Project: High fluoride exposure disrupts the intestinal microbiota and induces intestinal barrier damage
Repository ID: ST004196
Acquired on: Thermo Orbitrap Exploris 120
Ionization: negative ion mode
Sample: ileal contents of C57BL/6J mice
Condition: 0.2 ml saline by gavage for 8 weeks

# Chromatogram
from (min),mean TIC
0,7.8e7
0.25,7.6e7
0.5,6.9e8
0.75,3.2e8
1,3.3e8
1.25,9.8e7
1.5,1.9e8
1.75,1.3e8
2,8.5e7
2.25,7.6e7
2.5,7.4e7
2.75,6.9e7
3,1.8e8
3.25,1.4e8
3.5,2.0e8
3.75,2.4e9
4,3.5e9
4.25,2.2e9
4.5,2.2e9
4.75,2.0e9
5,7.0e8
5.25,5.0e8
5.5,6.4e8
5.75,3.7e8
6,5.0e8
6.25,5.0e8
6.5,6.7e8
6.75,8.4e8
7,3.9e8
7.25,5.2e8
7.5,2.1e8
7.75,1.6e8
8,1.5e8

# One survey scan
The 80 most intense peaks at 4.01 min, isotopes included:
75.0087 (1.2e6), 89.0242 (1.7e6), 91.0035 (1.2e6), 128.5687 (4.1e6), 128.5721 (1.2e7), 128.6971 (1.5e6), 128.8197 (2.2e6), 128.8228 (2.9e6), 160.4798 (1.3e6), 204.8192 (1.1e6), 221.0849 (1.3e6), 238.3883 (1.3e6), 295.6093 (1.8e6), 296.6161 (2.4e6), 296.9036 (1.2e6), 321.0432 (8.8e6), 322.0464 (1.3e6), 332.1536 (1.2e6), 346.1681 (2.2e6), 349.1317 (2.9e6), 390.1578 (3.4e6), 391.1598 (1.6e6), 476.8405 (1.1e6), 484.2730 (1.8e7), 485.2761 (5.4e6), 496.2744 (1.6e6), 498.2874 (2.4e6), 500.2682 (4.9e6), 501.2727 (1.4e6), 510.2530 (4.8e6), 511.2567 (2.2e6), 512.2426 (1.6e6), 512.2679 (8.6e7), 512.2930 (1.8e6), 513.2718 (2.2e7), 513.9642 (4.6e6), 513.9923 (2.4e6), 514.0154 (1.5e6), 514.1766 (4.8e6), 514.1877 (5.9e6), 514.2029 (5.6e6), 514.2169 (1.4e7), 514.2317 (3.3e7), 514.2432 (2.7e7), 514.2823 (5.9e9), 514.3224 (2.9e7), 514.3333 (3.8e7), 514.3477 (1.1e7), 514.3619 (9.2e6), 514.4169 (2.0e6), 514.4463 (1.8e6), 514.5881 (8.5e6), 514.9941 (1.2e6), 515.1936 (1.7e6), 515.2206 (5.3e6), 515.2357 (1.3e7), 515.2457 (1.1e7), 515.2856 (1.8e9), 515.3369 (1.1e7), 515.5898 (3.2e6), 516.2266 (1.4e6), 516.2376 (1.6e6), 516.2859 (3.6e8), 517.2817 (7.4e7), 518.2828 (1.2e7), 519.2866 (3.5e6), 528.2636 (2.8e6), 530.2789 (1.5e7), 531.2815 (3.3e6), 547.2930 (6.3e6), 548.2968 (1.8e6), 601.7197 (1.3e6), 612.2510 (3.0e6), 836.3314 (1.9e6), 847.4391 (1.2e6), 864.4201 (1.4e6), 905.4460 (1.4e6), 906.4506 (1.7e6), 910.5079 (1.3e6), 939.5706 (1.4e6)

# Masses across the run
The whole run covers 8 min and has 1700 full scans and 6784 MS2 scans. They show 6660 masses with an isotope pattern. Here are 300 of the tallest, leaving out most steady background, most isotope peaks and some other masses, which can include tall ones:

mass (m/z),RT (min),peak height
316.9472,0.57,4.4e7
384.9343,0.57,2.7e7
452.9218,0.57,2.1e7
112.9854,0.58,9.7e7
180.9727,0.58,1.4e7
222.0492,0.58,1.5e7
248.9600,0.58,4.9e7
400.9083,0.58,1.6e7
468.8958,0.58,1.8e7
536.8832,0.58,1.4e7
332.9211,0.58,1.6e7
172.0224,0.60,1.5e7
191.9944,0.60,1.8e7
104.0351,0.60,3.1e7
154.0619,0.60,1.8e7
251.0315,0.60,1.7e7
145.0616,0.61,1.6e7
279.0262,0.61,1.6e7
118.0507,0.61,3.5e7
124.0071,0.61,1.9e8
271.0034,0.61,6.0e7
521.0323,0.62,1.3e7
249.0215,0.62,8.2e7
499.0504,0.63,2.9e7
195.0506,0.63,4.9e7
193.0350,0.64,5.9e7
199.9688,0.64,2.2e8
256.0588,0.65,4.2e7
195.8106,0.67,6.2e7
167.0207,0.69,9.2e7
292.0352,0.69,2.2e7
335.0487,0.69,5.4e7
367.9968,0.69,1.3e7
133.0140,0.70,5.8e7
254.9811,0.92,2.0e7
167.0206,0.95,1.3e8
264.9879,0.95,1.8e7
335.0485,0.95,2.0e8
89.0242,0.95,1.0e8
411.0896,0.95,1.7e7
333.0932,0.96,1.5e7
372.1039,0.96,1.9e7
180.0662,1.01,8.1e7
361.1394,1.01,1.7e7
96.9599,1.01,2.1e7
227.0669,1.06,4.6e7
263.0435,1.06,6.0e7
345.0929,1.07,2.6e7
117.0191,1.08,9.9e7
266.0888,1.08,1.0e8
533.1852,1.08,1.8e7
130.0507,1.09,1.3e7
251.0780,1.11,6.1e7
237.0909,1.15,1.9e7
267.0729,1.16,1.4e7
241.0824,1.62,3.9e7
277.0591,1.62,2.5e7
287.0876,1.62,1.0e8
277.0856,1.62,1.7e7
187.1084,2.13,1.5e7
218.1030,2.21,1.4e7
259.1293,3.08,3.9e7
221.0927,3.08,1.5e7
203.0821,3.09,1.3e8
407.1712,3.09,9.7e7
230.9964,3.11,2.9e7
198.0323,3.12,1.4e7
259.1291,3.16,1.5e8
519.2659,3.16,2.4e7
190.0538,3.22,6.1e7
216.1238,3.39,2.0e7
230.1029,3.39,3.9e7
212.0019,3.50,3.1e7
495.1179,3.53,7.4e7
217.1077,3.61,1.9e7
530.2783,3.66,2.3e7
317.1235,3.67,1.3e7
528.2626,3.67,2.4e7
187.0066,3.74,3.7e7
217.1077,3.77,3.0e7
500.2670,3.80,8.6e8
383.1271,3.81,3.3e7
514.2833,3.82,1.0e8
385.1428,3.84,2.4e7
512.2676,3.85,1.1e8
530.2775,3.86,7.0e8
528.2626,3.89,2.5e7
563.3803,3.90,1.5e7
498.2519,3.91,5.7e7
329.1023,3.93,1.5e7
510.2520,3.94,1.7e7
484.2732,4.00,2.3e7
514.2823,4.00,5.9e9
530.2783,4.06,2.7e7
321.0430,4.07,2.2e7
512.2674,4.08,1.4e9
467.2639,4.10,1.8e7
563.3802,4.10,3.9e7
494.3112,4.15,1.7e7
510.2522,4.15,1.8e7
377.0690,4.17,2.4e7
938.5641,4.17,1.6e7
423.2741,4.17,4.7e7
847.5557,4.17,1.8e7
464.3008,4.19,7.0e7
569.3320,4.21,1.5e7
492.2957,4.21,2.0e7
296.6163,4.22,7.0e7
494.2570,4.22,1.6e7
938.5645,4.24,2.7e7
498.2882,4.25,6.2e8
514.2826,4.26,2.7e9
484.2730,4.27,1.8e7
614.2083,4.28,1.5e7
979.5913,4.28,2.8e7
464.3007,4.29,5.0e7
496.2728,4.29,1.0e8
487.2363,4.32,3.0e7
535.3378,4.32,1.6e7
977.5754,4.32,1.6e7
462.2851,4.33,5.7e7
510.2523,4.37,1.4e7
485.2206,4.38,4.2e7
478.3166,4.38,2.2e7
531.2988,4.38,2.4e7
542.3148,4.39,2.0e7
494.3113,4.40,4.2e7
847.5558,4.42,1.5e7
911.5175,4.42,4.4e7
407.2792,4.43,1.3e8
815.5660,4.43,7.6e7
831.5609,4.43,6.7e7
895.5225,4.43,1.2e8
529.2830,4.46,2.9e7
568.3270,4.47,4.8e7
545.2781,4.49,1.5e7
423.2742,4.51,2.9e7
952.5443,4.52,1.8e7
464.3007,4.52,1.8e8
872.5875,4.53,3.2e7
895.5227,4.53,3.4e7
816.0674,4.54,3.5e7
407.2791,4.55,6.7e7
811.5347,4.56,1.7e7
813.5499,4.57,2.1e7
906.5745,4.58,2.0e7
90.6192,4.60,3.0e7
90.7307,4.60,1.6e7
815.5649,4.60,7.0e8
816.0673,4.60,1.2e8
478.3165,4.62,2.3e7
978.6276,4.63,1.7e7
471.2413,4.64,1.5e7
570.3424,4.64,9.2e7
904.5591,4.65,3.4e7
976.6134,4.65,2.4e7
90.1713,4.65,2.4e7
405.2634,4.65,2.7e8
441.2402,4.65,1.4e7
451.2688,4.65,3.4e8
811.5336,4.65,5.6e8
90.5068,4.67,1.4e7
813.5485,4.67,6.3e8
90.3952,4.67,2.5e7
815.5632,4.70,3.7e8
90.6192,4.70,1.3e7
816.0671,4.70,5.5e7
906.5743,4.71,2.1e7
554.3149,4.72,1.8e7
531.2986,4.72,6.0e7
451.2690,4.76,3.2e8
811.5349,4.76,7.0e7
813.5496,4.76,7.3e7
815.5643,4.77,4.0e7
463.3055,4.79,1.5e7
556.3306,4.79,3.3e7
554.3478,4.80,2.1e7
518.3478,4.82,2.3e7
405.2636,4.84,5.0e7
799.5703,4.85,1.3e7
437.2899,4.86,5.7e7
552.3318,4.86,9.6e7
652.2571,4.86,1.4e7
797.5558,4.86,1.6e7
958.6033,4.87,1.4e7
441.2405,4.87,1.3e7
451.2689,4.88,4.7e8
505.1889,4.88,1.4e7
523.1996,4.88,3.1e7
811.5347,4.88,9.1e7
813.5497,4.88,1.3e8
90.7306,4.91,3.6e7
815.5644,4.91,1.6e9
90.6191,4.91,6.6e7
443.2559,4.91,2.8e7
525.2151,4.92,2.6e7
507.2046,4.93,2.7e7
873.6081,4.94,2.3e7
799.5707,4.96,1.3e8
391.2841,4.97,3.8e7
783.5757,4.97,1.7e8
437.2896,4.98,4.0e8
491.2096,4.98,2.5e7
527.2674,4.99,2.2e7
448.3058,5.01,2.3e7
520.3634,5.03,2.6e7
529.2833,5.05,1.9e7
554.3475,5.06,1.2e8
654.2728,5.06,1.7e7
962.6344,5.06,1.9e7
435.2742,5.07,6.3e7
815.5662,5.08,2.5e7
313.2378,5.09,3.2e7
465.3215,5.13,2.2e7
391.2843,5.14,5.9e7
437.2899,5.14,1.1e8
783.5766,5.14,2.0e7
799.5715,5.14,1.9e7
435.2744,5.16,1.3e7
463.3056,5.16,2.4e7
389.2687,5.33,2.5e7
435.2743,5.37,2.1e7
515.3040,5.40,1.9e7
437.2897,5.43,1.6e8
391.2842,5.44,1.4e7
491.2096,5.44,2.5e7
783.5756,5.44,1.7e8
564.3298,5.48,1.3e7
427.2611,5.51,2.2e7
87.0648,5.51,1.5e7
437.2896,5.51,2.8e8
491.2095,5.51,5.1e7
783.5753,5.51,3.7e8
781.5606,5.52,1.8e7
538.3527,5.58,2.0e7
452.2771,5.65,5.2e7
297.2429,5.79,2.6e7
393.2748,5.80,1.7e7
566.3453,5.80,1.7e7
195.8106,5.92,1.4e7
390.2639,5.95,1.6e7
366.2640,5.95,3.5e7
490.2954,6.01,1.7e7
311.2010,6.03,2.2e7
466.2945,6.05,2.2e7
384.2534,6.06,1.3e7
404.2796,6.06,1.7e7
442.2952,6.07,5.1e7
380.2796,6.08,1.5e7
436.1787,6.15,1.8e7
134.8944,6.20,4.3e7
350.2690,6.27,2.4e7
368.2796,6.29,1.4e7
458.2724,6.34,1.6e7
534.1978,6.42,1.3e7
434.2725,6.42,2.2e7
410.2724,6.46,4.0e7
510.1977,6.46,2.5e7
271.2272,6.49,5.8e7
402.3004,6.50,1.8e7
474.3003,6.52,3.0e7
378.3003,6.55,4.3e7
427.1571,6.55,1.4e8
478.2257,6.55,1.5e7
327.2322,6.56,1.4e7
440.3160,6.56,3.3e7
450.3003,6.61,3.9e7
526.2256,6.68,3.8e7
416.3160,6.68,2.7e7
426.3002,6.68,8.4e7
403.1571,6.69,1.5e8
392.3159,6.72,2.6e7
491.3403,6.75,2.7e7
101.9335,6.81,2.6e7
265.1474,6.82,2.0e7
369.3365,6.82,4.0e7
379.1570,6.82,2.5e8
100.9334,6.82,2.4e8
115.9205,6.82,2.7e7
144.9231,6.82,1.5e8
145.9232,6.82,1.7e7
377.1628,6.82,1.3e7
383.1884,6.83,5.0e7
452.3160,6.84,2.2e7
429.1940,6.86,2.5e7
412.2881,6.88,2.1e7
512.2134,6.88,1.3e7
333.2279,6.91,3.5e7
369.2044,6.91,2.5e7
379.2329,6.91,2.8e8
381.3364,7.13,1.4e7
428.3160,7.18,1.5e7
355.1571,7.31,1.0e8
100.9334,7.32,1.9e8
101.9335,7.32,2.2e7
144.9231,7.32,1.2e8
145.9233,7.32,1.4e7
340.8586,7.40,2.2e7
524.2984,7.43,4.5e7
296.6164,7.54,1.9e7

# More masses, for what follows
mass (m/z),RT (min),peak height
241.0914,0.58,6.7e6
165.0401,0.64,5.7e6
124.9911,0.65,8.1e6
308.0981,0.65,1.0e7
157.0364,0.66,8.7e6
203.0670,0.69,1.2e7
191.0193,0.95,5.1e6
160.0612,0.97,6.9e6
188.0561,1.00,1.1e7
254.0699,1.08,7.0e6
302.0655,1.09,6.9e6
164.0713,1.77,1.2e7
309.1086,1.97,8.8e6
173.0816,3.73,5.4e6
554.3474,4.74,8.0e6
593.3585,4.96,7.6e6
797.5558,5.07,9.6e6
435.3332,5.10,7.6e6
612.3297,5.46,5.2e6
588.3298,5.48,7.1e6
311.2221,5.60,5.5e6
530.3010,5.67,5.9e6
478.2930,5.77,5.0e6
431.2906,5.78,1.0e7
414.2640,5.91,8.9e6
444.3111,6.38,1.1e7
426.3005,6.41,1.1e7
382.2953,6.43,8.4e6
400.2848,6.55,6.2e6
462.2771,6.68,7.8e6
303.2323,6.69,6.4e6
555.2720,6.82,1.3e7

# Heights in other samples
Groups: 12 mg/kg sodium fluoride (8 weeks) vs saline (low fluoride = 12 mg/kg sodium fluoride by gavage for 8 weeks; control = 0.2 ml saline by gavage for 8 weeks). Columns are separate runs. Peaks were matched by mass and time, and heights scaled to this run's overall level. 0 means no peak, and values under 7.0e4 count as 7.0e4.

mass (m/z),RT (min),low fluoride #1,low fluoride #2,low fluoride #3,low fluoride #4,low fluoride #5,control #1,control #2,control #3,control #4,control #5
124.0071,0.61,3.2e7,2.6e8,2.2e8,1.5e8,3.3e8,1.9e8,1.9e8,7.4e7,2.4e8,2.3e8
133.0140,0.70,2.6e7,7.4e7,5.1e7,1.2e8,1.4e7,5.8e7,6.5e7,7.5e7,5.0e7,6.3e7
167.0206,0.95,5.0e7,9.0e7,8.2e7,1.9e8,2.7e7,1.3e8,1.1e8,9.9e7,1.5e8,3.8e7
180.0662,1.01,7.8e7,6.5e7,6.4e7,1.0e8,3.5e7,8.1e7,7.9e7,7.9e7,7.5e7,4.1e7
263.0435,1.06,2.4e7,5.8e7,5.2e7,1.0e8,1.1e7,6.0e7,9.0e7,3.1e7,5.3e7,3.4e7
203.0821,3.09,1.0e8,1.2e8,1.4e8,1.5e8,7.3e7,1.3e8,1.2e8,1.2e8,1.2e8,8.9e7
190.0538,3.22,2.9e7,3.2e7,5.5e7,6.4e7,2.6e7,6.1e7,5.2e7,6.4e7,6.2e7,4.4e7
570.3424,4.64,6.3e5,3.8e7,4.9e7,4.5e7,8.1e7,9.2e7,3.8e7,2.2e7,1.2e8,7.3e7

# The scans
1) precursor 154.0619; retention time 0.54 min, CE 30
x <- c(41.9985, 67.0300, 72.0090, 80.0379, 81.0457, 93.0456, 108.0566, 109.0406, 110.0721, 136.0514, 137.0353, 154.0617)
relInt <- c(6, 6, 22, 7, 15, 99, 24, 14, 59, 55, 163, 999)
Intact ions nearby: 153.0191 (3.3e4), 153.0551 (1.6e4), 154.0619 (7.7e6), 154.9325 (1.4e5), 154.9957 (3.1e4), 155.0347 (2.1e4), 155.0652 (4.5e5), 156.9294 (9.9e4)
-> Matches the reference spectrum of histidine. Formula C6H9N3O2, ion [M-H]-, structure NC(Cc1cnc[nH]1)C(=O)O. Stereochemistry is not determined. (Carboxylic acids and derivatives).
Assigned peaks: m/z 154.0617 precursor; m/z 137.0353 C6H5N2O2- (loss of NH3); m/z 136.0514 C6H6N3O- (loss of H2O); m/z 110.0721 C5H8N3- (loss of CO2); m/z 109.0406 C5H5N2O- (loss of CH3NO); m/z 108.0566 C5H6N3- (loss of CH2O2); m/z 93.0456 C5H5N2- (loss of CH3NO2); m/z 81.0457 C4H5N2- from *Cc1cnc[nH]1; m/z 72.0090 C2H2NO2- (loss of C4H6N2); m/z 67.0300 C3H3N2- (loss of C3H5NO2); m/z 41.9985 CNO- (loss of C5H8N2O)

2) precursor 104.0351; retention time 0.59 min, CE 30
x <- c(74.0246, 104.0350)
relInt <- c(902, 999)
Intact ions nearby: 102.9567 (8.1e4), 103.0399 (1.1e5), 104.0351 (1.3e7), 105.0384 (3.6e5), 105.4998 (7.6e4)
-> SERINE, NC(CO)C(=O)O; C3H7NO3, [M-H]-. No standard was run. Likely class: Carboxylic acids and derivatives.
Possible structures for C3H7NO3 [M-H]- (probability): SERINE, NC(CO)C(=O)O (91%); not listed (9%)
Assigned peaks: m/z 104.0350 precursor; m/z 74.0246 C2H4NO2- glycinate

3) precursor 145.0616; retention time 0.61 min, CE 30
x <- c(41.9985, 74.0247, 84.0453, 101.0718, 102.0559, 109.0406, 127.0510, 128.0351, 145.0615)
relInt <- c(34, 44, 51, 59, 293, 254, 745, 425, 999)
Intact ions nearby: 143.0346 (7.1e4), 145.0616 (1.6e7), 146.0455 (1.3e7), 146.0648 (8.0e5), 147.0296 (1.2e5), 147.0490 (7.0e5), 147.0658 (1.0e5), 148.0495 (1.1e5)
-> [M-H]-, C5H10N2O3, NC(=O)CCC(N)C(=O)O, Glutamine [level 2] The isomer Ala-gly (CC(N)C(O)=NCC(=O)O) fits about as well. Belongs to Carboxylic acids and derivatives.
Assigned peaks: m/z 145.0615 precursor; m/z 128.0351 C5H6NO3- (loss of NH3); m/z 127.0510 C5H7N2O2- (loss of H2O); m/z 109.0406 C5H5N2O- (loss of 2 H2O); m/z 102.0559 C4H8NO2- (loss of HNCO); m/z 101.0718 C4H9N2O- (loss of CO2); m/z 84.0453 C4H6NO- (loss of CH3NO2); m/z 74.0247 C2H4NO2- (loss of C3H5NO)

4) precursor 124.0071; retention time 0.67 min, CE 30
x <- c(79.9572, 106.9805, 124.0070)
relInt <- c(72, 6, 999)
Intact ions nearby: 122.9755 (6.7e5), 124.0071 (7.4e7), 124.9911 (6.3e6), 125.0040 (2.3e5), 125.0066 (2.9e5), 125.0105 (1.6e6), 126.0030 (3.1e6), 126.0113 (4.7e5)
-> Taurine, NCCS(=O)(=O)O; C2H7NO3S, [M-H]-. No standard was run. Likely class: Organic sulfonic acids and derivatives.
Possible structures for C2H7NO3S [M-H]- (probability): Taurine, NCCS(=O)(=O)O (97%); not listed (3%)
Assigned peaks: m/z 124.0070 precursor; m/z 106.9805 C2H3O3S- (loss of NH3)

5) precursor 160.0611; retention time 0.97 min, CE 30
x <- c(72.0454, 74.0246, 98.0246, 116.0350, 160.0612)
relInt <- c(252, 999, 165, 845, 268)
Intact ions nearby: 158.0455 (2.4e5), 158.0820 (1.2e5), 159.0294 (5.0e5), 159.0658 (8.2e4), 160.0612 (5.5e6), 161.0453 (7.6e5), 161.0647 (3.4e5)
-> Level 2: C6H11NO4 | [M-H]- | CC(O)=NC(C(=O)O)C(C)O.
Assigned peaks: m/z 160.0612 precursor; m/z 116.0350 C4H6NO3- (loss of C2H4O); m/z 98.0246 C4H4NO2- (loss of C2H6O2); m/z 74.0246 C2H4NO2- glycinate; m/z 72.0454 C3H6NO- (loss of C3H4O3)

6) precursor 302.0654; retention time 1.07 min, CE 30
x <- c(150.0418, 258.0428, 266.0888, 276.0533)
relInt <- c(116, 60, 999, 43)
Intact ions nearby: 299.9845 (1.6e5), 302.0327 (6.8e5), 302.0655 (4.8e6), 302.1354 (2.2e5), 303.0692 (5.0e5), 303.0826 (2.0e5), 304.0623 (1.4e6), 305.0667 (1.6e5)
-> [M+Cl]- of C10H13N5O4; best candidate, uncertain: 2'-Deoxyguanosine, N=c1nc(O)c2ncn(C3CC(O)C(CO)O3)c2[nH]1. Likely class: Purine nucleosides.
Possible structures for C10H13N5O4 [M+Cl]- (probability): 2'-Deoxyguanosine, N=c1nc(O)c2ncn(C3CC(O)C(CO)O3)c2[nH]1 (64%); not listed (36%)
Assigned peaks: m/z 266.0888 C10H12N5O4- (loss of HCl); m/z 150.0418 C5H4N5O- (loss of C5H9ClO3)

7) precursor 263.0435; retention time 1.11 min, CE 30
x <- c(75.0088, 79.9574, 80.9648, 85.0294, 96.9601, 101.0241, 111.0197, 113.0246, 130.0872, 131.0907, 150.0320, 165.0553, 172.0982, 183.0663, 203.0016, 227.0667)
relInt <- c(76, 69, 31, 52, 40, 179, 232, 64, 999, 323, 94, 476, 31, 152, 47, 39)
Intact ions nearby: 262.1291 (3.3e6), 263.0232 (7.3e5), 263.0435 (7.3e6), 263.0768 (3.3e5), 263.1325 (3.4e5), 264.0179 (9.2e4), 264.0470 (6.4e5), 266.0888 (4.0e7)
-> [M+Cl]- of C9H12N2O5; best candidate, uncertain: deoxyuridine, O=c1ccn(C2CC(O)C(CO)O2)c(=O)[nH]1. Likely class: Pyrimidine nucleosides.
Possible structures for C9H12N2O5 [M+Cl]- (probability): deoxyuridine, O=c1ccn(C2CC(O)C(CO)O2)c(=O)[nH]1 (70%); O=c1ccn(C2COC(CO)C2O)c(=O)[nH]1 (4%); CC1OC(n2ccc(=O)[nH]c2=O)C(O)C1O (3%); not listed (23%)
Assigned peaks: m/z 183.0663 C9H11O4- (loss of HClN2O); m/z 165.0553 C9H9O3- (loss of H3ClN2O2); m/z 150.0320 C5H9ClNO2- (loss of C4H3NO3); m/z 130.0872 C6H12NO2- (loss of C3ClNO3); m/z 111.0197 C4H3N2O2- (loss of C5H9ClO3); m/z 101.0241 C4H5O3- (loss of C5H7ClN2O2); m/z 85.0294 C4H5O2- (loss of C5H7ClN2O3); m/z 75.0088 C2H3O3- (loss of C7H9ClN2O2)

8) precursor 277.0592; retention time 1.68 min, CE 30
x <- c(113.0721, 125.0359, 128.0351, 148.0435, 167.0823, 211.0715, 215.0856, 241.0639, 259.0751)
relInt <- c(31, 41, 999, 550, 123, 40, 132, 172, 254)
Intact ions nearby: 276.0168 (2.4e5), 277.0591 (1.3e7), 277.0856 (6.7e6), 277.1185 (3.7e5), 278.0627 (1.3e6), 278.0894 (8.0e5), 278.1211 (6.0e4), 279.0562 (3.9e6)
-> [M+Cl]- of C10H14N2O5, probably Thymidine, Cc1cn(C2CC(O)C(CO)O2)c(=O)[nH]c1=O.
Possible structures for C10H14N2O5 [M+Cl]- (probability): Thymidine, Cc1cn(C2CC(O)C(CO)O2)c(=O)[nH]c1=O (87%); not listed (13%)
Assigned peaks: m/z 211.0715 C9H11N2O4- from *C1OC(n2cc(C)c(=O)[nH]c2=O)CC1O; m/z 167.0823 C8H11N2O2- (loss of C2H3ClO3); m/z 128.0351 C5H6NO3- (loss of C5H8ClNO2); m/z 125.0359 C5H5N2O2- from *n1cc(C)c(=O)[nH]c1=O

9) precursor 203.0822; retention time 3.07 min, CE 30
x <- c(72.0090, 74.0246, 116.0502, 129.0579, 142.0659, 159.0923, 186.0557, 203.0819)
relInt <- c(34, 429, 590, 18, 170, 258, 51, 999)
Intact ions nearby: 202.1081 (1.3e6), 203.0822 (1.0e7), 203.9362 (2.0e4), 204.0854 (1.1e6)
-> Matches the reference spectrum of Tryptophan. Formula C11H12N2O2, ion [M-H]-, structure NC(Cc1c[nH]c2ccccc12)C(=O)O. Regioisomers cannot be ruled out by MS2. Belongs to Indoles and derivatives.
Assigned peaks: m/z 203.0819 precursor; m/z 186.0557 C11H8NO2- (loss of NH3); m/z 159.0923 C10H11N2- (loss of CO2); m/z 142.0659 C10H8N- (loss of CH3NO2); m/z 116.0502 C8H6N- from *c1c[nH]c2ccccc12; m/z 74.0246 C2H4NO2- glycinate; m/z 72.0090 C2H2NO2- (loss of C9H9N)

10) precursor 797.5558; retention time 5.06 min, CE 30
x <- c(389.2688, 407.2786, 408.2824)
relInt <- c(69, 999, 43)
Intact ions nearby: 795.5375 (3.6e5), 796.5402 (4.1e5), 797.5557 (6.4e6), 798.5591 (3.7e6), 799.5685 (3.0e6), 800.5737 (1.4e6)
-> [M-H]- of C48H78O9; a weak lead is CC(CCC(=O)OC1CCC2(C)C(C1)CC(O)C1C2CC(O)C2(C)C(C(C)CCC(=O)O)CCC12)C1CCC2C3C(O)CC4CC(O)CCC4(C)C3CC(O)C12C or something close to it. Likely class: Steroids and steroid derivatives.
Possible structures for C48H78O9 [M-H]- (probability): CC(CCC(=O)OC1CCC2(C)C(C1)CC(O)C1C2CC(O)C2(C)C(C(C)CCC(=O)O)CCC12)C1CCC2C3C(O)CC4CC(O)CCC4(C)C3CC(O)C12C (38%); CC(CCC(=O)OC(=O)CCC(C)C1CCC2C3C(O)CC4CC(O)CCC4(C)C3CC(O)C12C)C1CCC2C3C(O)CC4CC(O)CCC4(C)C3CC(O)C12C (25%); not listed (37%)
Assigned peaks: m/z 407.2786 C24H39O5-; m/z 389.2688 C24H37O4-

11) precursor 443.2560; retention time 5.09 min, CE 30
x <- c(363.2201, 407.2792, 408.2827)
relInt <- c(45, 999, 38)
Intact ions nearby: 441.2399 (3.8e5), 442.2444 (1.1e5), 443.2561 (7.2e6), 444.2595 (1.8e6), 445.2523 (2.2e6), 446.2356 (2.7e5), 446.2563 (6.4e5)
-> [M+Cl]- of C24H40O5; best candidate, uncertain: cholic acid, CC(CCC(=O)O)C1CCC2C3C(O)CC4CC(O)CCC4(C)C3CC(O)C12C. Likely class: Steroids and steroid derivatives.
Possible structures for C24H40O5 [M+Cl]- (probability): cholic acid, CC(CCC(=O)O)C1CCC2C3C(O)CC4CC(O)CCC4(C)C3CC(O)C12C (62%); 3alpha,11beta,12beta-Trihydroxy-5beta-cholan-24-oic Acid, CC(CCC(=O)O)C1CCC2C3CCC4CC(O)CCC4(C)C3C(O)C(O)C12C (7%); Muricholic acid, CC(CCC(=O)O)C1CCC2C3C(O)C(O)C4CC(O)CCC4(C)C3CCC12C (7%); 1,3,12-Trihydroxycholan-24-oic acid, CC(CCC(=O)O)C1CCC2C3CCC4CC(O)CC(O)C4(C)C3CC(O)C12C (5%); CC(CCC(=O)O)C1CCC2C3C(O)CC4CC(O)CCC4(C)C3C(O)CC12C (4%); not listed (15%)
Assigned peaks: m/z 407.2792 C24H39O5- (loss of HCl)

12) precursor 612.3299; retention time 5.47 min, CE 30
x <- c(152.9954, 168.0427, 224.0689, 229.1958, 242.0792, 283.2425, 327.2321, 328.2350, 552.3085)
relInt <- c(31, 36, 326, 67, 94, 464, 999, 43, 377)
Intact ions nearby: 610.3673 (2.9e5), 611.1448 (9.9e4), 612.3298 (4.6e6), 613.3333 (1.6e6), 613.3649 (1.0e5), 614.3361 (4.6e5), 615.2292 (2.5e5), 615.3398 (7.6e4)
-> lysophosphatidylcholine; LPC 22:6; C30H50NO7P; [M+HCOO]-. The chain is known only by its carbons and double bonds.
Assigned peaks: m/z 552.3085 C29H47NO7P- (loss of C2H4O2); m/z 327.2321 C22H31O2-; m/z 283.2425 C21H31-; m/z 242.0792 C7H17NO6P-; m/z 229.1958 C17H25-; m/z 224.0689 C7H15NO5P-

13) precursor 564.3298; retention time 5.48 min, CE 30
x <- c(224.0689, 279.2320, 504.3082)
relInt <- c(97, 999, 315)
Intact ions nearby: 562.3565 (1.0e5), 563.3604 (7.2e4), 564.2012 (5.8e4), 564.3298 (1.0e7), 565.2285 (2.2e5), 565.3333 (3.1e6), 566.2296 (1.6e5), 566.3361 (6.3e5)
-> [M+HCOO]- of LPC 18:2, C26H50NO7P (rule-based lipid annotation).
Assigned peaks: m/z 504.3082 C25H47NO7P- (loss of C2H4O2); m/z 279.2320 C18H31O2-; m/z 224.0689 C7H15NO5P-

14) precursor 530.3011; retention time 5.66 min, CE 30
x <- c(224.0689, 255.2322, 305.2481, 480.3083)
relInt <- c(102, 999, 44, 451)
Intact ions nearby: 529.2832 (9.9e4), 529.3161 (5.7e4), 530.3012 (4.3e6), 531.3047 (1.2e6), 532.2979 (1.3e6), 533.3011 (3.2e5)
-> Probably LPC 16:0, C24H50NO7P, as [M+Cl]-.
Assigned peaks: m/z 255.2322 C16H31O2-

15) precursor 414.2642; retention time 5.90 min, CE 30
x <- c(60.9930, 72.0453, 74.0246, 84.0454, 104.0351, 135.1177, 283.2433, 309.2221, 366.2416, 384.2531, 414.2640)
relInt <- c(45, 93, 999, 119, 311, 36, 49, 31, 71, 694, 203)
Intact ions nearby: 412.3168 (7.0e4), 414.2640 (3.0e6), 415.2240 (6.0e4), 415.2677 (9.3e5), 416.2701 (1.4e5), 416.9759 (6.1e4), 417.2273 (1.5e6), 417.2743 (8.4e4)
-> Probably FA 22:6 amide of serine, C25H37NO4, as [M-H]-.
Assigned peaks: m/z 414.2640 precursor; m/z 384.2531 C24H34NO3- (loss of CH2O); m/z 283.2433 C21H31- (loss of C4H5NO4); m/z 104.0351 C3H6NO3-; m/z 84.0454 C4H6NO-; m/z 74.0246 C2H4NO2-; m/z 72.0453 C3H6NO-; m/z 60.9930 CHO3-

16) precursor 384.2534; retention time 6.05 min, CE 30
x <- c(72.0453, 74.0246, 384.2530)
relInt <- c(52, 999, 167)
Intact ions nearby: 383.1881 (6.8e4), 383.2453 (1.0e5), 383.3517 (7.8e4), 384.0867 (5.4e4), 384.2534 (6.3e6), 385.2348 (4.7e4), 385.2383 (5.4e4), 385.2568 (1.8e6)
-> Probably FA 22:6 amide of glycine, C24H35NO3, as [M-H]-.
Assigned peaks: m/z 384.2530 precursor; m/z 74.0246 C2H4NO2-; m/z 72.0453 C3H6NO-

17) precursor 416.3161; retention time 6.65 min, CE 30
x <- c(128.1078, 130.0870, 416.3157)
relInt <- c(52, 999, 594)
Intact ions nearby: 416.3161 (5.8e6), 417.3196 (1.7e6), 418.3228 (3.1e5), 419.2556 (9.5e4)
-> A weak lead: FA 20:4 amide of norleucine, C26H43NO3, [M-H]-.
Assigned peaks: m/z 416.3157 precursor; m/z 130.0870 C6H12NO2-; m/z 128.1078 C7H14NO-

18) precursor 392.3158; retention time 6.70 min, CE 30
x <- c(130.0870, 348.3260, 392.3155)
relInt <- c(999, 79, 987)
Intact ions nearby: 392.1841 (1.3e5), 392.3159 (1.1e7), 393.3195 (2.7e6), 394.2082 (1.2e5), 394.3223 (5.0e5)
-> Probably FA 18:2 amide of leucine, C24H43NO3, as [M-H]-.
Assigned peaks: m/z 392.3155 precursor; m/z 348.3260 C23H42NO- (loss of CO2); m/z 130.0870 C6H12NO2-

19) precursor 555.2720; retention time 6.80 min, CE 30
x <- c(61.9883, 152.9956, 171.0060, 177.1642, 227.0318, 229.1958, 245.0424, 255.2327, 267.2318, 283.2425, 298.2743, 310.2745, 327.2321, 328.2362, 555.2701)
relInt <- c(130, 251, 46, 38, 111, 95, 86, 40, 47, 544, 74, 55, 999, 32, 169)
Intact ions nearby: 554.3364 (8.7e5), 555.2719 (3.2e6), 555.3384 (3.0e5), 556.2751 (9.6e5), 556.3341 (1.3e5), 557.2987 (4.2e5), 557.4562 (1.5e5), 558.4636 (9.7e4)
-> Level 3: LPG 22:6 | C28H45O9P | [M-H]-. Double-bond position and branching are not determined.
Assigned peaks: m/z 555.2701 precursor; m/z 327.2321 C22H31O2-; m/z 283.2425 C21H31-; m/z 267.2318 C17H31O2-; m/z 255.2327 C16H31O2-; m/z 245.0424 C6H14O8P-; m/z 229.1958 C17H25-; m/z 227.0318 C6H12O7P-; m/z 171.0060 C3H8O6P-; m/z 152.9956 C3H6O5P-

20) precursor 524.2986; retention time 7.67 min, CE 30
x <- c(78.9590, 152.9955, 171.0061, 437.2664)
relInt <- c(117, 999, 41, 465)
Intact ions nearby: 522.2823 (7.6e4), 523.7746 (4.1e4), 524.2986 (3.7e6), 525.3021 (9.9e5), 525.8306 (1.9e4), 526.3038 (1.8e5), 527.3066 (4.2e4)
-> LPS 18:0, C24H48NO9P, [M-H]- (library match). Belongs to lysophosphatidylserine.
Assigned peaks: m/z 437.2664 C21H42O7P- (loss of C3H5NO2); m/z 171.0061 C3H8O6P-; m/z 152.9955 C3H6O5P-; m/z 78.9590 O3P-

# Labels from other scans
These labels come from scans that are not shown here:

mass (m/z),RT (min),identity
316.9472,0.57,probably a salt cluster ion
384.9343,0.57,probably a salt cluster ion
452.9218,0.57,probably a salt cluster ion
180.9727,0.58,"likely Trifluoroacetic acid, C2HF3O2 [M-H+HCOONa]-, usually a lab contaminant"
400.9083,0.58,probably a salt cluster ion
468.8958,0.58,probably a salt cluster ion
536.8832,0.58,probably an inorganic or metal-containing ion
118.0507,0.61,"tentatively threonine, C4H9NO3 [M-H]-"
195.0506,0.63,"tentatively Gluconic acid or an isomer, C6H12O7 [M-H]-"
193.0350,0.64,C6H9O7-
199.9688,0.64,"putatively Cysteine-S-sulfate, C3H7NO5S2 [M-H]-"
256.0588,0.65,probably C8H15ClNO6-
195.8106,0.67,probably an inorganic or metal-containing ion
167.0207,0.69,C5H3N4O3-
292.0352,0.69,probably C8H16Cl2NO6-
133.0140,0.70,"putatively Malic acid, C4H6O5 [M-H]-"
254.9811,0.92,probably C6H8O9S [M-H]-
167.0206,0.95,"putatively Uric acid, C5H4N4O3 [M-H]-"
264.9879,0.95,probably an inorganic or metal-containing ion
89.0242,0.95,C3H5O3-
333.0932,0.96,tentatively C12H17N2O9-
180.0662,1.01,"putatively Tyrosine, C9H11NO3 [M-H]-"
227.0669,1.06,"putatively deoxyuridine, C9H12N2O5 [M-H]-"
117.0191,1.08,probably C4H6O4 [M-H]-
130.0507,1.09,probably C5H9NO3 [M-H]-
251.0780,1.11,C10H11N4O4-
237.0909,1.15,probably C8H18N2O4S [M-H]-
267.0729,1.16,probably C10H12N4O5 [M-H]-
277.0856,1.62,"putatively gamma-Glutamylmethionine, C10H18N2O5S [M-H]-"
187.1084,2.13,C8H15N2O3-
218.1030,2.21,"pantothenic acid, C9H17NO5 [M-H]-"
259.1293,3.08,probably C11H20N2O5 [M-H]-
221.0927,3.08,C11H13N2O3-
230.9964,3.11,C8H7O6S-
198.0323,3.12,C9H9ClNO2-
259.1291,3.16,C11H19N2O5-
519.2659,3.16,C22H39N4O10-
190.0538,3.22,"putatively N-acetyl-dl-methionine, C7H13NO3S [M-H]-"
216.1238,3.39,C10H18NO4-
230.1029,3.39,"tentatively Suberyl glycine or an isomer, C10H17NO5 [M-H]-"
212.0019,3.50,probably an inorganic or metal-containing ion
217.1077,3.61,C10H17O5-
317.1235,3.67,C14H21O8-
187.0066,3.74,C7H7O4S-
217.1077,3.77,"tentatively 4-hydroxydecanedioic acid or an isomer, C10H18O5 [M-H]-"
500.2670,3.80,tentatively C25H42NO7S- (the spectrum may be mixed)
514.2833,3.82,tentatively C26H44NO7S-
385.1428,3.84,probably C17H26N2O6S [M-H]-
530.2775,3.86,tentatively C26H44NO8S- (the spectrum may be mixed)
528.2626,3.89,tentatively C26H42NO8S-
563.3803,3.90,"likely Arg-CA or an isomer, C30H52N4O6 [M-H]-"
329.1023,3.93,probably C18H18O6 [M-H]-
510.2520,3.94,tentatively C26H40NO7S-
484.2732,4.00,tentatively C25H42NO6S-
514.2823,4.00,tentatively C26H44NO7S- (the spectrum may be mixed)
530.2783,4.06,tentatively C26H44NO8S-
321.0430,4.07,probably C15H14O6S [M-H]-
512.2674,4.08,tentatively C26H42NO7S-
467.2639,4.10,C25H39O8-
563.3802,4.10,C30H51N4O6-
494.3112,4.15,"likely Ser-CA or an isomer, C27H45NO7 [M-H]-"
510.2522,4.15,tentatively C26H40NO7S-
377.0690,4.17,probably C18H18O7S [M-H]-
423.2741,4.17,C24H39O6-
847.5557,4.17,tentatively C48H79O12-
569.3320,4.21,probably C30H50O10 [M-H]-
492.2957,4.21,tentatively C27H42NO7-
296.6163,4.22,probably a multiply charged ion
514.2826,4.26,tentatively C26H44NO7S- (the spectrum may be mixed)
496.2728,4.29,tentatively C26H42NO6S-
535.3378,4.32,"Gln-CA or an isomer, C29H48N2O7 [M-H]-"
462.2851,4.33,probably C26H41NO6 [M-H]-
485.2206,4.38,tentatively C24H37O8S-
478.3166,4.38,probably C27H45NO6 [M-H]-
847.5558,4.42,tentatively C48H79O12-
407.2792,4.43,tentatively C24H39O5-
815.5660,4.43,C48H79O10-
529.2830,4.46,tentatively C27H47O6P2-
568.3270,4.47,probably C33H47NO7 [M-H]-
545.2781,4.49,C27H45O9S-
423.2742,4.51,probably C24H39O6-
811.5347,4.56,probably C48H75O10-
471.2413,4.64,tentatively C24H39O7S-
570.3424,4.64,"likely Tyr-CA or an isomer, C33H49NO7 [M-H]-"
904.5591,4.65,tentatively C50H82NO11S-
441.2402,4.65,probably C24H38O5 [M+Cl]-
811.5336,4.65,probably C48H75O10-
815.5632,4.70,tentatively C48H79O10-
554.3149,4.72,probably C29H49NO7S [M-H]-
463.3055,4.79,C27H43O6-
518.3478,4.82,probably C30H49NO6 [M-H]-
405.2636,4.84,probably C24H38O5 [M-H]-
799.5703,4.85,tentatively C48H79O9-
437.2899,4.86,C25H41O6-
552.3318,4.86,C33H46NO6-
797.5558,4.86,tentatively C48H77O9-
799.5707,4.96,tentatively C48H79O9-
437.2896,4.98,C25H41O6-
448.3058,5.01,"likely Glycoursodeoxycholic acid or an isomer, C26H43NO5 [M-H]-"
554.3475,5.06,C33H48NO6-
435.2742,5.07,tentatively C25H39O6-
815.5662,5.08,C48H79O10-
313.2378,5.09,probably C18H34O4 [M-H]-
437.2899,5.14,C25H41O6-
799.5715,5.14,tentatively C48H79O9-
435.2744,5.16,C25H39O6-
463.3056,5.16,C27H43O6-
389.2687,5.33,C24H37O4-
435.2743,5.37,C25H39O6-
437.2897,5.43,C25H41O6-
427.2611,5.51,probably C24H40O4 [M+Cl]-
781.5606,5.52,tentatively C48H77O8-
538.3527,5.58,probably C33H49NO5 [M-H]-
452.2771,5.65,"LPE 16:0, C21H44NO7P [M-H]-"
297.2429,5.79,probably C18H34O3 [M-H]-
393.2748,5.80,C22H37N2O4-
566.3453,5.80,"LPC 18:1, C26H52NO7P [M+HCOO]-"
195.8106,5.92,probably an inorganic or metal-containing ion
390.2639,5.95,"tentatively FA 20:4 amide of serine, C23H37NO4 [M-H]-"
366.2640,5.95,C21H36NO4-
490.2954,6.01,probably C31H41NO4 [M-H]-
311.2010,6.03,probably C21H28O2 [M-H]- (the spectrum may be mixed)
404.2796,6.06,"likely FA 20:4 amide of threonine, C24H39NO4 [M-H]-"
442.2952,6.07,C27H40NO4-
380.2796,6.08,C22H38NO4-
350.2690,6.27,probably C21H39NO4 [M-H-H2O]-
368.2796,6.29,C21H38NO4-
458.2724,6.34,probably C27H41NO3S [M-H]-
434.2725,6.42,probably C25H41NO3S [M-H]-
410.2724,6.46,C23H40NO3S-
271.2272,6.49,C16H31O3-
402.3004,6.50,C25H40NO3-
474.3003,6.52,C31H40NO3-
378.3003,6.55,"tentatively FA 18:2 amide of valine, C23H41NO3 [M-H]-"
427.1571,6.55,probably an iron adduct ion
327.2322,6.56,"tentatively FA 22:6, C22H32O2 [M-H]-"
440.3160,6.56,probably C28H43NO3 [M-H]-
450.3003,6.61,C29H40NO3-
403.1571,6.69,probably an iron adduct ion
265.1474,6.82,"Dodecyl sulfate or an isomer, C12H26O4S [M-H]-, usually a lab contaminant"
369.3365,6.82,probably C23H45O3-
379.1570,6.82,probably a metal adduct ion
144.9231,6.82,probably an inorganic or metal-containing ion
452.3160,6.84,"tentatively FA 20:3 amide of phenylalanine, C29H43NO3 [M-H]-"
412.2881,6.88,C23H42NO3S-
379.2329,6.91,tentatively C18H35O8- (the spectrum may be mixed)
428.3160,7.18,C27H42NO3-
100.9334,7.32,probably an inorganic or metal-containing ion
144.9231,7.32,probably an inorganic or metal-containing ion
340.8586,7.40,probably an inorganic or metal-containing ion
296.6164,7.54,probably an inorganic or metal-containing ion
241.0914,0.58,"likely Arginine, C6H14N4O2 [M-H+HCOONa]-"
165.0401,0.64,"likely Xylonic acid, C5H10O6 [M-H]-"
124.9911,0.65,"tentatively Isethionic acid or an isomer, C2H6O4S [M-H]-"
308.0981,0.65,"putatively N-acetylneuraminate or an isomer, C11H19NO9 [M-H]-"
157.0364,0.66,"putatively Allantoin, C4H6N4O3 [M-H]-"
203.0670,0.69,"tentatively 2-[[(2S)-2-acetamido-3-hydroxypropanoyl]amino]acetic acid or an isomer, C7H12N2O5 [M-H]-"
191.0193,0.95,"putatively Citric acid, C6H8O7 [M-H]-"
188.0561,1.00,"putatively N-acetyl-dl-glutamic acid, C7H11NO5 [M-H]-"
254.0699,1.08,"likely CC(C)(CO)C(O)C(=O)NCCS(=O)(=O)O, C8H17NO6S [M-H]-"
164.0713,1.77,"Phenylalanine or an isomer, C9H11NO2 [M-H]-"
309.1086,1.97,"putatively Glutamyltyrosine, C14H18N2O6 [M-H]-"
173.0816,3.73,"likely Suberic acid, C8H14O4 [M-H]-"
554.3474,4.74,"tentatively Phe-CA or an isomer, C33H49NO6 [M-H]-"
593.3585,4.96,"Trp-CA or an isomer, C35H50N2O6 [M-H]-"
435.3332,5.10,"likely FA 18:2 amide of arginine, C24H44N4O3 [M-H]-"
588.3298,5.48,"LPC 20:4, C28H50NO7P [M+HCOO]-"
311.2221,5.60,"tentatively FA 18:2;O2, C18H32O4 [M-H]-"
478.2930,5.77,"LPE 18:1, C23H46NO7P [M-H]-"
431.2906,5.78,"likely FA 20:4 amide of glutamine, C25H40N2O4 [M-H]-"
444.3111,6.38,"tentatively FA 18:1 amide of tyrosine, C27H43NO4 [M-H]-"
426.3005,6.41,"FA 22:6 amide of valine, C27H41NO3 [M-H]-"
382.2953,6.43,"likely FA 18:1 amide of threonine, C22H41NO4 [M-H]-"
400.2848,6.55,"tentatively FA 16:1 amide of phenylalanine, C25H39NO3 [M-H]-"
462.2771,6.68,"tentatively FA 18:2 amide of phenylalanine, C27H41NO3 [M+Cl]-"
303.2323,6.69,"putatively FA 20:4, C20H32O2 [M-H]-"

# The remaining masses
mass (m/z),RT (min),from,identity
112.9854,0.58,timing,"probably [M-H]- of the molecule that gives 180.9727 (likely Trifluoroacetic acid), usually a lab contaminant"
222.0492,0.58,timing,probably [M-H+HCOONa]- of the molecule that gives 154.0619 (putatively histidine)
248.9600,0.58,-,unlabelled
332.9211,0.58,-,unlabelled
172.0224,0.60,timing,probably [M-H+HCOONa]- of the molecule that gives 104.0351 (SERINE)
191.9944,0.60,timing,probably [M-H+HCOONa]- of the molecule that gives 124.0071 (Taurine)
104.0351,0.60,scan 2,"SERINE, C3H7NO3 [M-H]-"
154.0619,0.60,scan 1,"putatively histidine, C6H9N3O2 [M-H]-"
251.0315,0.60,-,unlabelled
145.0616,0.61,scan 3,"putatively Glutamine or an isomer, C5H10N2O3 [M-H]-"
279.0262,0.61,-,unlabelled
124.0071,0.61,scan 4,"Taurine, C2H7NO3S [M-H]-"
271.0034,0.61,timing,probably [2M+Na-2H]- of the molecule that gives 124.0071 (Taurine)
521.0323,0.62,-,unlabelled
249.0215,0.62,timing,probably [2M-H]- of the molecule that gives 124.0071 (Taurine)
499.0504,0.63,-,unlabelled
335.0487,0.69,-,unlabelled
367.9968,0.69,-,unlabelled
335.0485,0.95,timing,probably [2M-H]- of the molecule that gives 167.0206 (putatively Uric acid)
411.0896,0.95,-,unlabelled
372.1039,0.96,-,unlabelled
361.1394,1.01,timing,probably [2M-H]- of the molecule that gives 180.0662 (putatively Tyrosine)
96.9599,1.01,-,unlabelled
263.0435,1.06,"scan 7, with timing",probably [M+Cl]- of the molecule that gives 227.0669 (putatively deoxyuridine)
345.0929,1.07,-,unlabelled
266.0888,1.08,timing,probably [M-H]- of the molecule that gives 302.0655 (tentatively 2'-Deoxyguanosine)
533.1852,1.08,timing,probably [2M-H]- of the molecule that gives 302.0655 (tentatively 2'-Deoxyguanosine)
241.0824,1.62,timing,probably [M-H]- of the molecule that gives 277.0591 (likely Thymidine)
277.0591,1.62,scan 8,"likely Thymidine, C10H14N2O5 [M+Cl]-"
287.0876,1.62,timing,probably [M+HCOO]- of the molecule that gives 277.0591 (likely Thymidine)
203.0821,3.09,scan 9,"putatively Tryptophan, C11H12N2O2 [M-H]-"
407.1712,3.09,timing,probably [2M-H]- of the molecule that gives 203.0821 (putatively Tryptophan)
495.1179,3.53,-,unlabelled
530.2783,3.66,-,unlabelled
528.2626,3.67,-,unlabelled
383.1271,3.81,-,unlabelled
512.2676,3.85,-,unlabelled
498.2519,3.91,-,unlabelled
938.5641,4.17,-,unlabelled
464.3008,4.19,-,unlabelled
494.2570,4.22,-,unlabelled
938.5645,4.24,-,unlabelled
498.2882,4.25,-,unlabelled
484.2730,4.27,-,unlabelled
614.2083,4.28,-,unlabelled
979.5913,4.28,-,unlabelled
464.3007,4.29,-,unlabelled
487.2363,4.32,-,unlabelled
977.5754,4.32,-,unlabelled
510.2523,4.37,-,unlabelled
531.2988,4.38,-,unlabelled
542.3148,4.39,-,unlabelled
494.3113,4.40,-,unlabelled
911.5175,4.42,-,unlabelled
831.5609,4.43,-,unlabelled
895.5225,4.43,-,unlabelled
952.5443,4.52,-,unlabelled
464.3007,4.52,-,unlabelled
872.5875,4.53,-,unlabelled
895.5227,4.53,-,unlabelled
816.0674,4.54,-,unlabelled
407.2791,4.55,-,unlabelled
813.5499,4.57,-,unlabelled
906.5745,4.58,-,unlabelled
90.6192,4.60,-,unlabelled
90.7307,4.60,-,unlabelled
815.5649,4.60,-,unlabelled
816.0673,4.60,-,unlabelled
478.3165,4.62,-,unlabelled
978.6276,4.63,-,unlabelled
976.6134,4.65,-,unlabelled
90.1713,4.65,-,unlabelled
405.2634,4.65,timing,probably [M-H]- of the molecule that gives 441.2402 (C24H38O5)
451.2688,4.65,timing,probably [M+HCOO]- of the molecule that gives 441.2402 (C24H38O5)
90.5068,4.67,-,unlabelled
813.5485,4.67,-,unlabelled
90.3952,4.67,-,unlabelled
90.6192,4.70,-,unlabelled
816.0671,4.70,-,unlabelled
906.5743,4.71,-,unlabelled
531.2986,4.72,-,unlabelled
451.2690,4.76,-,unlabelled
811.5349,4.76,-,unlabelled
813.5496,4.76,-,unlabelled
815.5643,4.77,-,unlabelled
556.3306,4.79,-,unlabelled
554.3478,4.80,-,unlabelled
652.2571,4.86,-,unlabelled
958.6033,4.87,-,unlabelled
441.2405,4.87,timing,probably [M+Cl]- of the molecule that gives 405.2636 (C24H38O5)
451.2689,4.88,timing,probably [M+HCOO]- of the molecule that gives 405.2636 (C24H38O5)
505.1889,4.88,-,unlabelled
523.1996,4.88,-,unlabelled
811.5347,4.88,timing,probably [2M-H]- of the molecule that gives 405.2636 (C24H38O5)
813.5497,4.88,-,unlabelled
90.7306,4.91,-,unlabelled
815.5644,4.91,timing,probably [2M-H]- of the molecule that gives 443.2559 (tentatively cholic acid)
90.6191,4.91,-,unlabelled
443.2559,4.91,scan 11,"tentatively cholic acid, C24H40O5 [M+Cl]-"
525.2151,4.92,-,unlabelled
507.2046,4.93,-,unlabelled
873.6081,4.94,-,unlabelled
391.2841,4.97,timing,probably [M-H]- of the molecule that gives 437.2896 (C24H40O4)
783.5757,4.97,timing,probably [2M-H]- of the molecule that gives 437.2896 (C24H40O4)
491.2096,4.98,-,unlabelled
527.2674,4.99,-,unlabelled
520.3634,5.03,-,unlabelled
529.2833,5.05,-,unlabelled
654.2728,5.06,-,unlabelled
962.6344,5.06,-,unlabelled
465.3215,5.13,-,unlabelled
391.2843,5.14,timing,probably [M-H]- of the molecule that gives 437.2899 (C24H40O4)
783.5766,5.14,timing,probably [2M-H]- of the molecule that gives 437.2899 (C24H40O4)
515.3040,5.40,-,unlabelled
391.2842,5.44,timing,probably [M-H]- of the molecule that gives 437.2897 (C24H40O4)
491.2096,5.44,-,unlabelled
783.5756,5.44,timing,probably [2M-H]- of the molecule that gives 437.2897 (C24H40O4)
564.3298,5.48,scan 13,"LPC 18:2, C26H50NO7P [M+HCOO]-"
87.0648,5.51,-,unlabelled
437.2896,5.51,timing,probably [M+HCOO]- of the molecule that gives 427.2611 (C24H40O4)
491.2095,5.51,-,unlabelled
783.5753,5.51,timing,probably [2M-H]- of the molecule that gives 427.2611 (C24H40O4)
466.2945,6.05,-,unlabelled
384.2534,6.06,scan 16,"likely FA 22:6 amide of glycine, C24H35NO3 [M-H]-"
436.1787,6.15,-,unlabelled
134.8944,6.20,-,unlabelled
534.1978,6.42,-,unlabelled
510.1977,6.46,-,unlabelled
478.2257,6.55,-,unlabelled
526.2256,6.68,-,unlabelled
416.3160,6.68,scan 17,"tentatively FA 20:4 amide of norleucine, C26H43NO3 [M-H]-"
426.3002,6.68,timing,probably [M-H]- of the molecule that gives 462.2771 (tentatively FA 18:2 amide of phenylalanine)
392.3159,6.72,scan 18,"likely FA 18:2 amide of leucine, C24H43NO3 [M-H]-"
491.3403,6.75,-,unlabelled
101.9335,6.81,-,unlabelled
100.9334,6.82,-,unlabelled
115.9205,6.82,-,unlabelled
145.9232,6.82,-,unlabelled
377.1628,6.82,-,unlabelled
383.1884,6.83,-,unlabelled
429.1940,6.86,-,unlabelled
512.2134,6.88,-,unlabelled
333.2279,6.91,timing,probably [M-H]- of the molecule that gives 379.2329 (tentatively C17H34O6)
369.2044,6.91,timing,probably [M+Cl]- of the molecule that gives 379.2329 (tentatively C17H34O6)
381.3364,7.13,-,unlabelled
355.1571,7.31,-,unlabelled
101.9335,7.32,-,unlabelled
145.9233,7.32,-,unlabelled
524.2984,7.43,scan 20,"putatively LPS 18:0, C24H48NO9P [M-H]-"
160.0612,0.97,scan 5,"putatively CC(O)=NC(C(=O)O)C(C)O, C6H11NO4 [M-H]-"
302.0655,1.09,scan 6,"tentatively 2'-Deoxyguanosine, C10H13N5O4 [M+Cl]-"
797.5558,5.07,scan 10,"tentatively CC(CCC(=O)OC1CCC2(C)C(C1)CC(O)C1C2CC(O)C2(C)C(C(C)CCC(=O)O)CCC12)C1CCC2C3C(O)CC4CC(O)CCC4(C)C3CC(O)C12C or an isomer, C48H78O9 [M-H]-"
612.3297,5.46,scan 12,"LPC 22:6, C30H50NO7P [M+HCOO]-"
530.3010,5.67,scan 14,"likely LPC 16:0, C24H50NO7P [M+Cl]-"
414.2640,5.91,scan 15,"likely FA 22:6 amide of serine, C25H37NO4 [M-H]-"
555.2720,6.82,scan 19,"LPG 22:6, C28H45O9P [M-H]-"

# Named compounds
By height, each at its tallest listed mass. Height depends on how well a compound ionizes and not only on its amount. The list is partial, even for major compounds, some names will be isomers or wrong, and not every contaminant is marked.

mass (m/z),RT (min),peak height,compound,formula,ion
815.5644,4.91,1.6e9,tentatively cholic acid,C24H40O5,probably [2M-H]-
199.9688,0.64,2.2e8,putatively Cysteine-S-sulfate,C3H7NO5S2,[M-H]-
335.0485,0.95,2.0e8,putatively Uric acid,C5H4N4O3,probably [2M-H]-
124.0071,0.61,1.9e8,Taurine,C2H7NO3S,[M-H]-
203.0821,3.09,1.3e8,putatively Tryptophan,C11H12N2O2,[M-H]-
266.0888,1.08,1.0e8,tentatively 2'-Deoxyguanosine,C10H13N5O4,probably [M-H]-
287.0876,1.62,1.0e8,likely Thymidine,C10H14N2O5,probably [M+HCOO]-
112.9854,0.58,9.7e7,"likely Trifluoroacetic acid, usually a lab contaminant",C2HF3O2,probably [M-H]-
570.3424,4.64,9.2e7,likely Tyr-CA or an isomer,C33H49NO7,[M-H]-
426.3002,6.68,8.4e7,tentatively FA 18:2 amide of phenylalanine,C27H41NO3,probably [M-H]-
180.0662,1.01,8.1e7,putatively Tyrosine,C9H11NO3,[M-H]-
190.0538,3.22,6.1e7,putatively N-acetyl-dl-methionine,C7H13NO3S,[M-H]-
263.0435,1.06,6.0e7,putatively deoxyuridine,C9H12N2O5,probably [M+Cl]-
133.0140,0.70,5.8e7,putatively Malic acid,C4H6O5,[M-H]-
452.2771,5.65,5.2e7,LPE 16:0,C21H44NO7P,[M-H]-
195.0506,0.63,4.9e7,tentatively Gluconic acid or an isomer,C6H12O7,[M-H]-
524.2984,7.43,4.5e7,putatively LPS 18:0,C24H48NO9P,[M-H]-
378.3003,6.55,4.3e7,tentatively FA 18:2 amide of valine,C23H41NO3,[M-H]-
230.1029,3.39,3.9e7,tentatively Suberyl glycine or an isomer,C10H17NO5,[M-H]-
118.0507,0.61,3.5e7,tentatively threonine,C4H9NO3,[M-H]-
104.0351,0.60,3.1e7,SERINE,C3H7NO3,[M-H]-
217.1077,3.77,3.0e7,tentatively 4-hydroxydecanedioic acid or an isomer,C10H18O5,[M-H]-
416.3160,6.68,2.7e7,tentatively FA 20:4 amide of norleucine,C26H43NO3,[M-H]-
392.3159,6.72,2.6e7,likely FA 18:2 amide of leucine,C24H43NO3,[M-H]-
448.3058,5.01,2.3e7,likely Glycoursodeoxycholic acid or an isomer,C26H43NO5,[M-H]-
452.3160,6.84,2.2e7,tentatively FA 20:3 amide of phenylalanine,C29H43NO3,[M-H]-
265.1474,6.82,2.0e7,"Dodecyl sulfate or an isomer, usually a lab contaminant",C12H26O4S,[M-H]-
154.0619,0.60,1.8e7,putatively histidine,C6H9N3O2,[M-H]-
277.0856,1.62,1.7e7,putatively gamma-Glutamylmethionine,C10H18N2O5S,[M-H]-
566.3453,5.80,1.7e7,LPC 18:1,C26H52NO7P,[M+HCOO]-
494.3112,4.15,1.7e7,likely Ser-CA or an isomer,C27H45NO7,[M-H]-
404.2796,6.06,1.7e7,likely FA 20:4 amide of threonine,C24H39NO4,[M-H]-
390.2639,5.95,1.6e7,tentatively FA 20:4 amide of serine,C23H37NO4,[M-H]-
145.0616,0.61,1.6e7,putatively Glutamine or an isomer,C5H10N2O3,[M-H]-
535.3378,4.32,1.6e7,Gln-CA or an isomer,C29H48N2O7,[M-H]-
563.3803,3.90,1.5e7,likely Arg-CA or an isomer,C30H52N4O6,[M-H]-
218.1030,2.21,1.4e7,pantothenic acid,C9H17NO5,[M-H]-
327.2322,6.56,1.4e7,tentatively FA 22:6,C22H32O2,[M-H]-
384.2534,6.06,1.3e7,likely FA 22:6 amide of glycine,C24H35NO3,[M-H]-
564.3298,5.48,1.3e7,LPC 18:2,C26H50NO7P,[M+HCOO]-
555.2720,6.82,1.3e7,LPG 22:6,C28H45O9P,[M-H]-
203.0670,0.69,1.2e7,tentatively 2-[[(2S)-2-acetamido-3-hydroxypropanoyl]amino]acetic acid or an isomer,C7H12N2O5,[M-H]-
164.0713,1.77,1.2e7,Phenylalanine or an isomer,C9H11NO2,[M-H]-
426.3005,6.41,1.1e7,FA 22:6 amide of valine,C27H41NO3,[M-H]-
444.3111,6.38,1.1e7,tentatively FA 18:1 amide of tyrosine,C27H43NO4,[M-H]-
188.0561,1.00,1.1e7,putatively N-acetyl-dl-glutamic acid,C7H11NO5,[M-H]-
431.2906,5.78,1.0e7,likely FA 20:4 amide of glutamine,C25H40N2O4,[M-H]-
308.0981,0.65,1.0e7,putatively N-acetylneuraminate or an isomer,C11H19NO9,[M-H]-
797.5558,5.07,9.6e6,tentatively CC(CCC(=O)OC1CCC2(C)C(C1)CC(O)C1C2CC(O)C2(C)C(C(C)CCC(=O)O)CCC12)C1CCC2C3C(O)CC4CC(O)CCC4(C)C3CC(O)C12C or an isomer,C48H78O9,[M-H]-
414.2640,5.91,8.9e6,likely FA 22:6 amide of serine,C25H37NO4,[M-H]-
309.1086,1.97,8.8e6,putatively Glutamyltyrosine,C14H18N2O6,[M-H]-
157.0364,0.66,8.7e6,putatively Allantoin,C4H6N4O3,[M-H]-
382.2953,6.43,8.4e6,likely FA 18:1 amide of threonine,C22H41NO4,[M-H]-
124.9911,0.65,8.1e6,tentatively Isethionic acid or an isomer,C2H6O4S,[M-H]-
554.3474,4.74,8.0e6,tentatively Phe-CA or an isomer,C33H49NO6,[M-H]-
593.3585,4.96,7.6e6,Trp-CA or an isomer,C35H50N2O6,[M-H]-
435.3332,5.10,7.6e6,likely FA 18:2 amide of arginine,C24H44N4O3,[M-H]-
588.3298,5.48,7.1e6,LPC 20:4,C28H50NO7P,[M+HCOO]-
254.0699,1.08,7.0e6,likely CC(C)(CO)C(O)C(=O)NCCS(=O)(=O)O,C8H17NO6S,[M-H]-
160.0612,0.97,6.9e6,putatively CC(O)=NC(C(=O)O)C(C)O,C6H11NO4,[M-H]-
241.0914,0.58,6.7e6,likely Arginine,C6H14N4O2,[M-H+HCOONa]-
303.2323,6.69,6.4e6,putatively FA 20:4,C20H32O2,[M-H]-
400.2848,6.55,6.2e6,tentatively FA 16:1 amide of phenylalanine,C25H39NO3,[M-H]-
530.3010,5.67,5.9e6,likely LPC 16:0,C24H50NO7P,[M+Cl]-
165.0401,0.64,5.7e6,likely Xylonic acid,C5H10O6,[M-H]-
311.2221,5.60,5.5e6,tentatively FA 18:2;O2,C18H32O4,[M-H]-
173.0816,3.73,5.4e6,likely Suberic acid,C8H14O4,[M-H]-
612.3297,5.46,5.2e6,LPC 22:6,C30H50NO7P,[M+HCOO]-
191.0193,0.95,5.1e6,putatively Citric acid,C6H8O7,[M-H]-
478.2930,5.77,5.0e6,LPE 18:1,C23H46NO7P,[M-H]-

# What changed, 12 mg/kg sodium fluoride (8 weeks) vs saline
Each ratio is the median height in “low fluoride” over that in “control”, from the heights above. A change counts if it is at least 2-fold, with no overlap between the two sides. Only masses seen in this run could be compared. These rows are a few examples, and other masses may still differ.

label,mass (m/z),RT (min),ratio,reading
"Taurine, C2H7NO3S [M-H]-",124.0071,0.61,1.2,no clear change
"putatively Tryptophan, C11H12N2O2 [M-H]-",203.0821,3.09,1,no clear change
probably [M+Cl]- of the molecule that gives 227.0669 (putatively deoxyuridine),263.0435,1.06,0.98,no clear change
"putatively Tyrosine, C9H11NO3 [M-H]-",180.0662,1.01,0.82,no clear change
"putatively Malic acid, C4H6O5 [M-H]-",133.0140,0.70,0.81,no clear change
"putatively Uric acid, C5H4N4O3 [M-H]-",167.0206,0.95,0.75,no clear change
"likely Tyr-CA or an isomer, C33H49NO7 [M-H]-",570.3424,4.64,0.62,no clear change
"putatively N-acetyl-dl-methionine, C7H13NO3S [M-H]-",190.0538,3.22,0.52,no clear change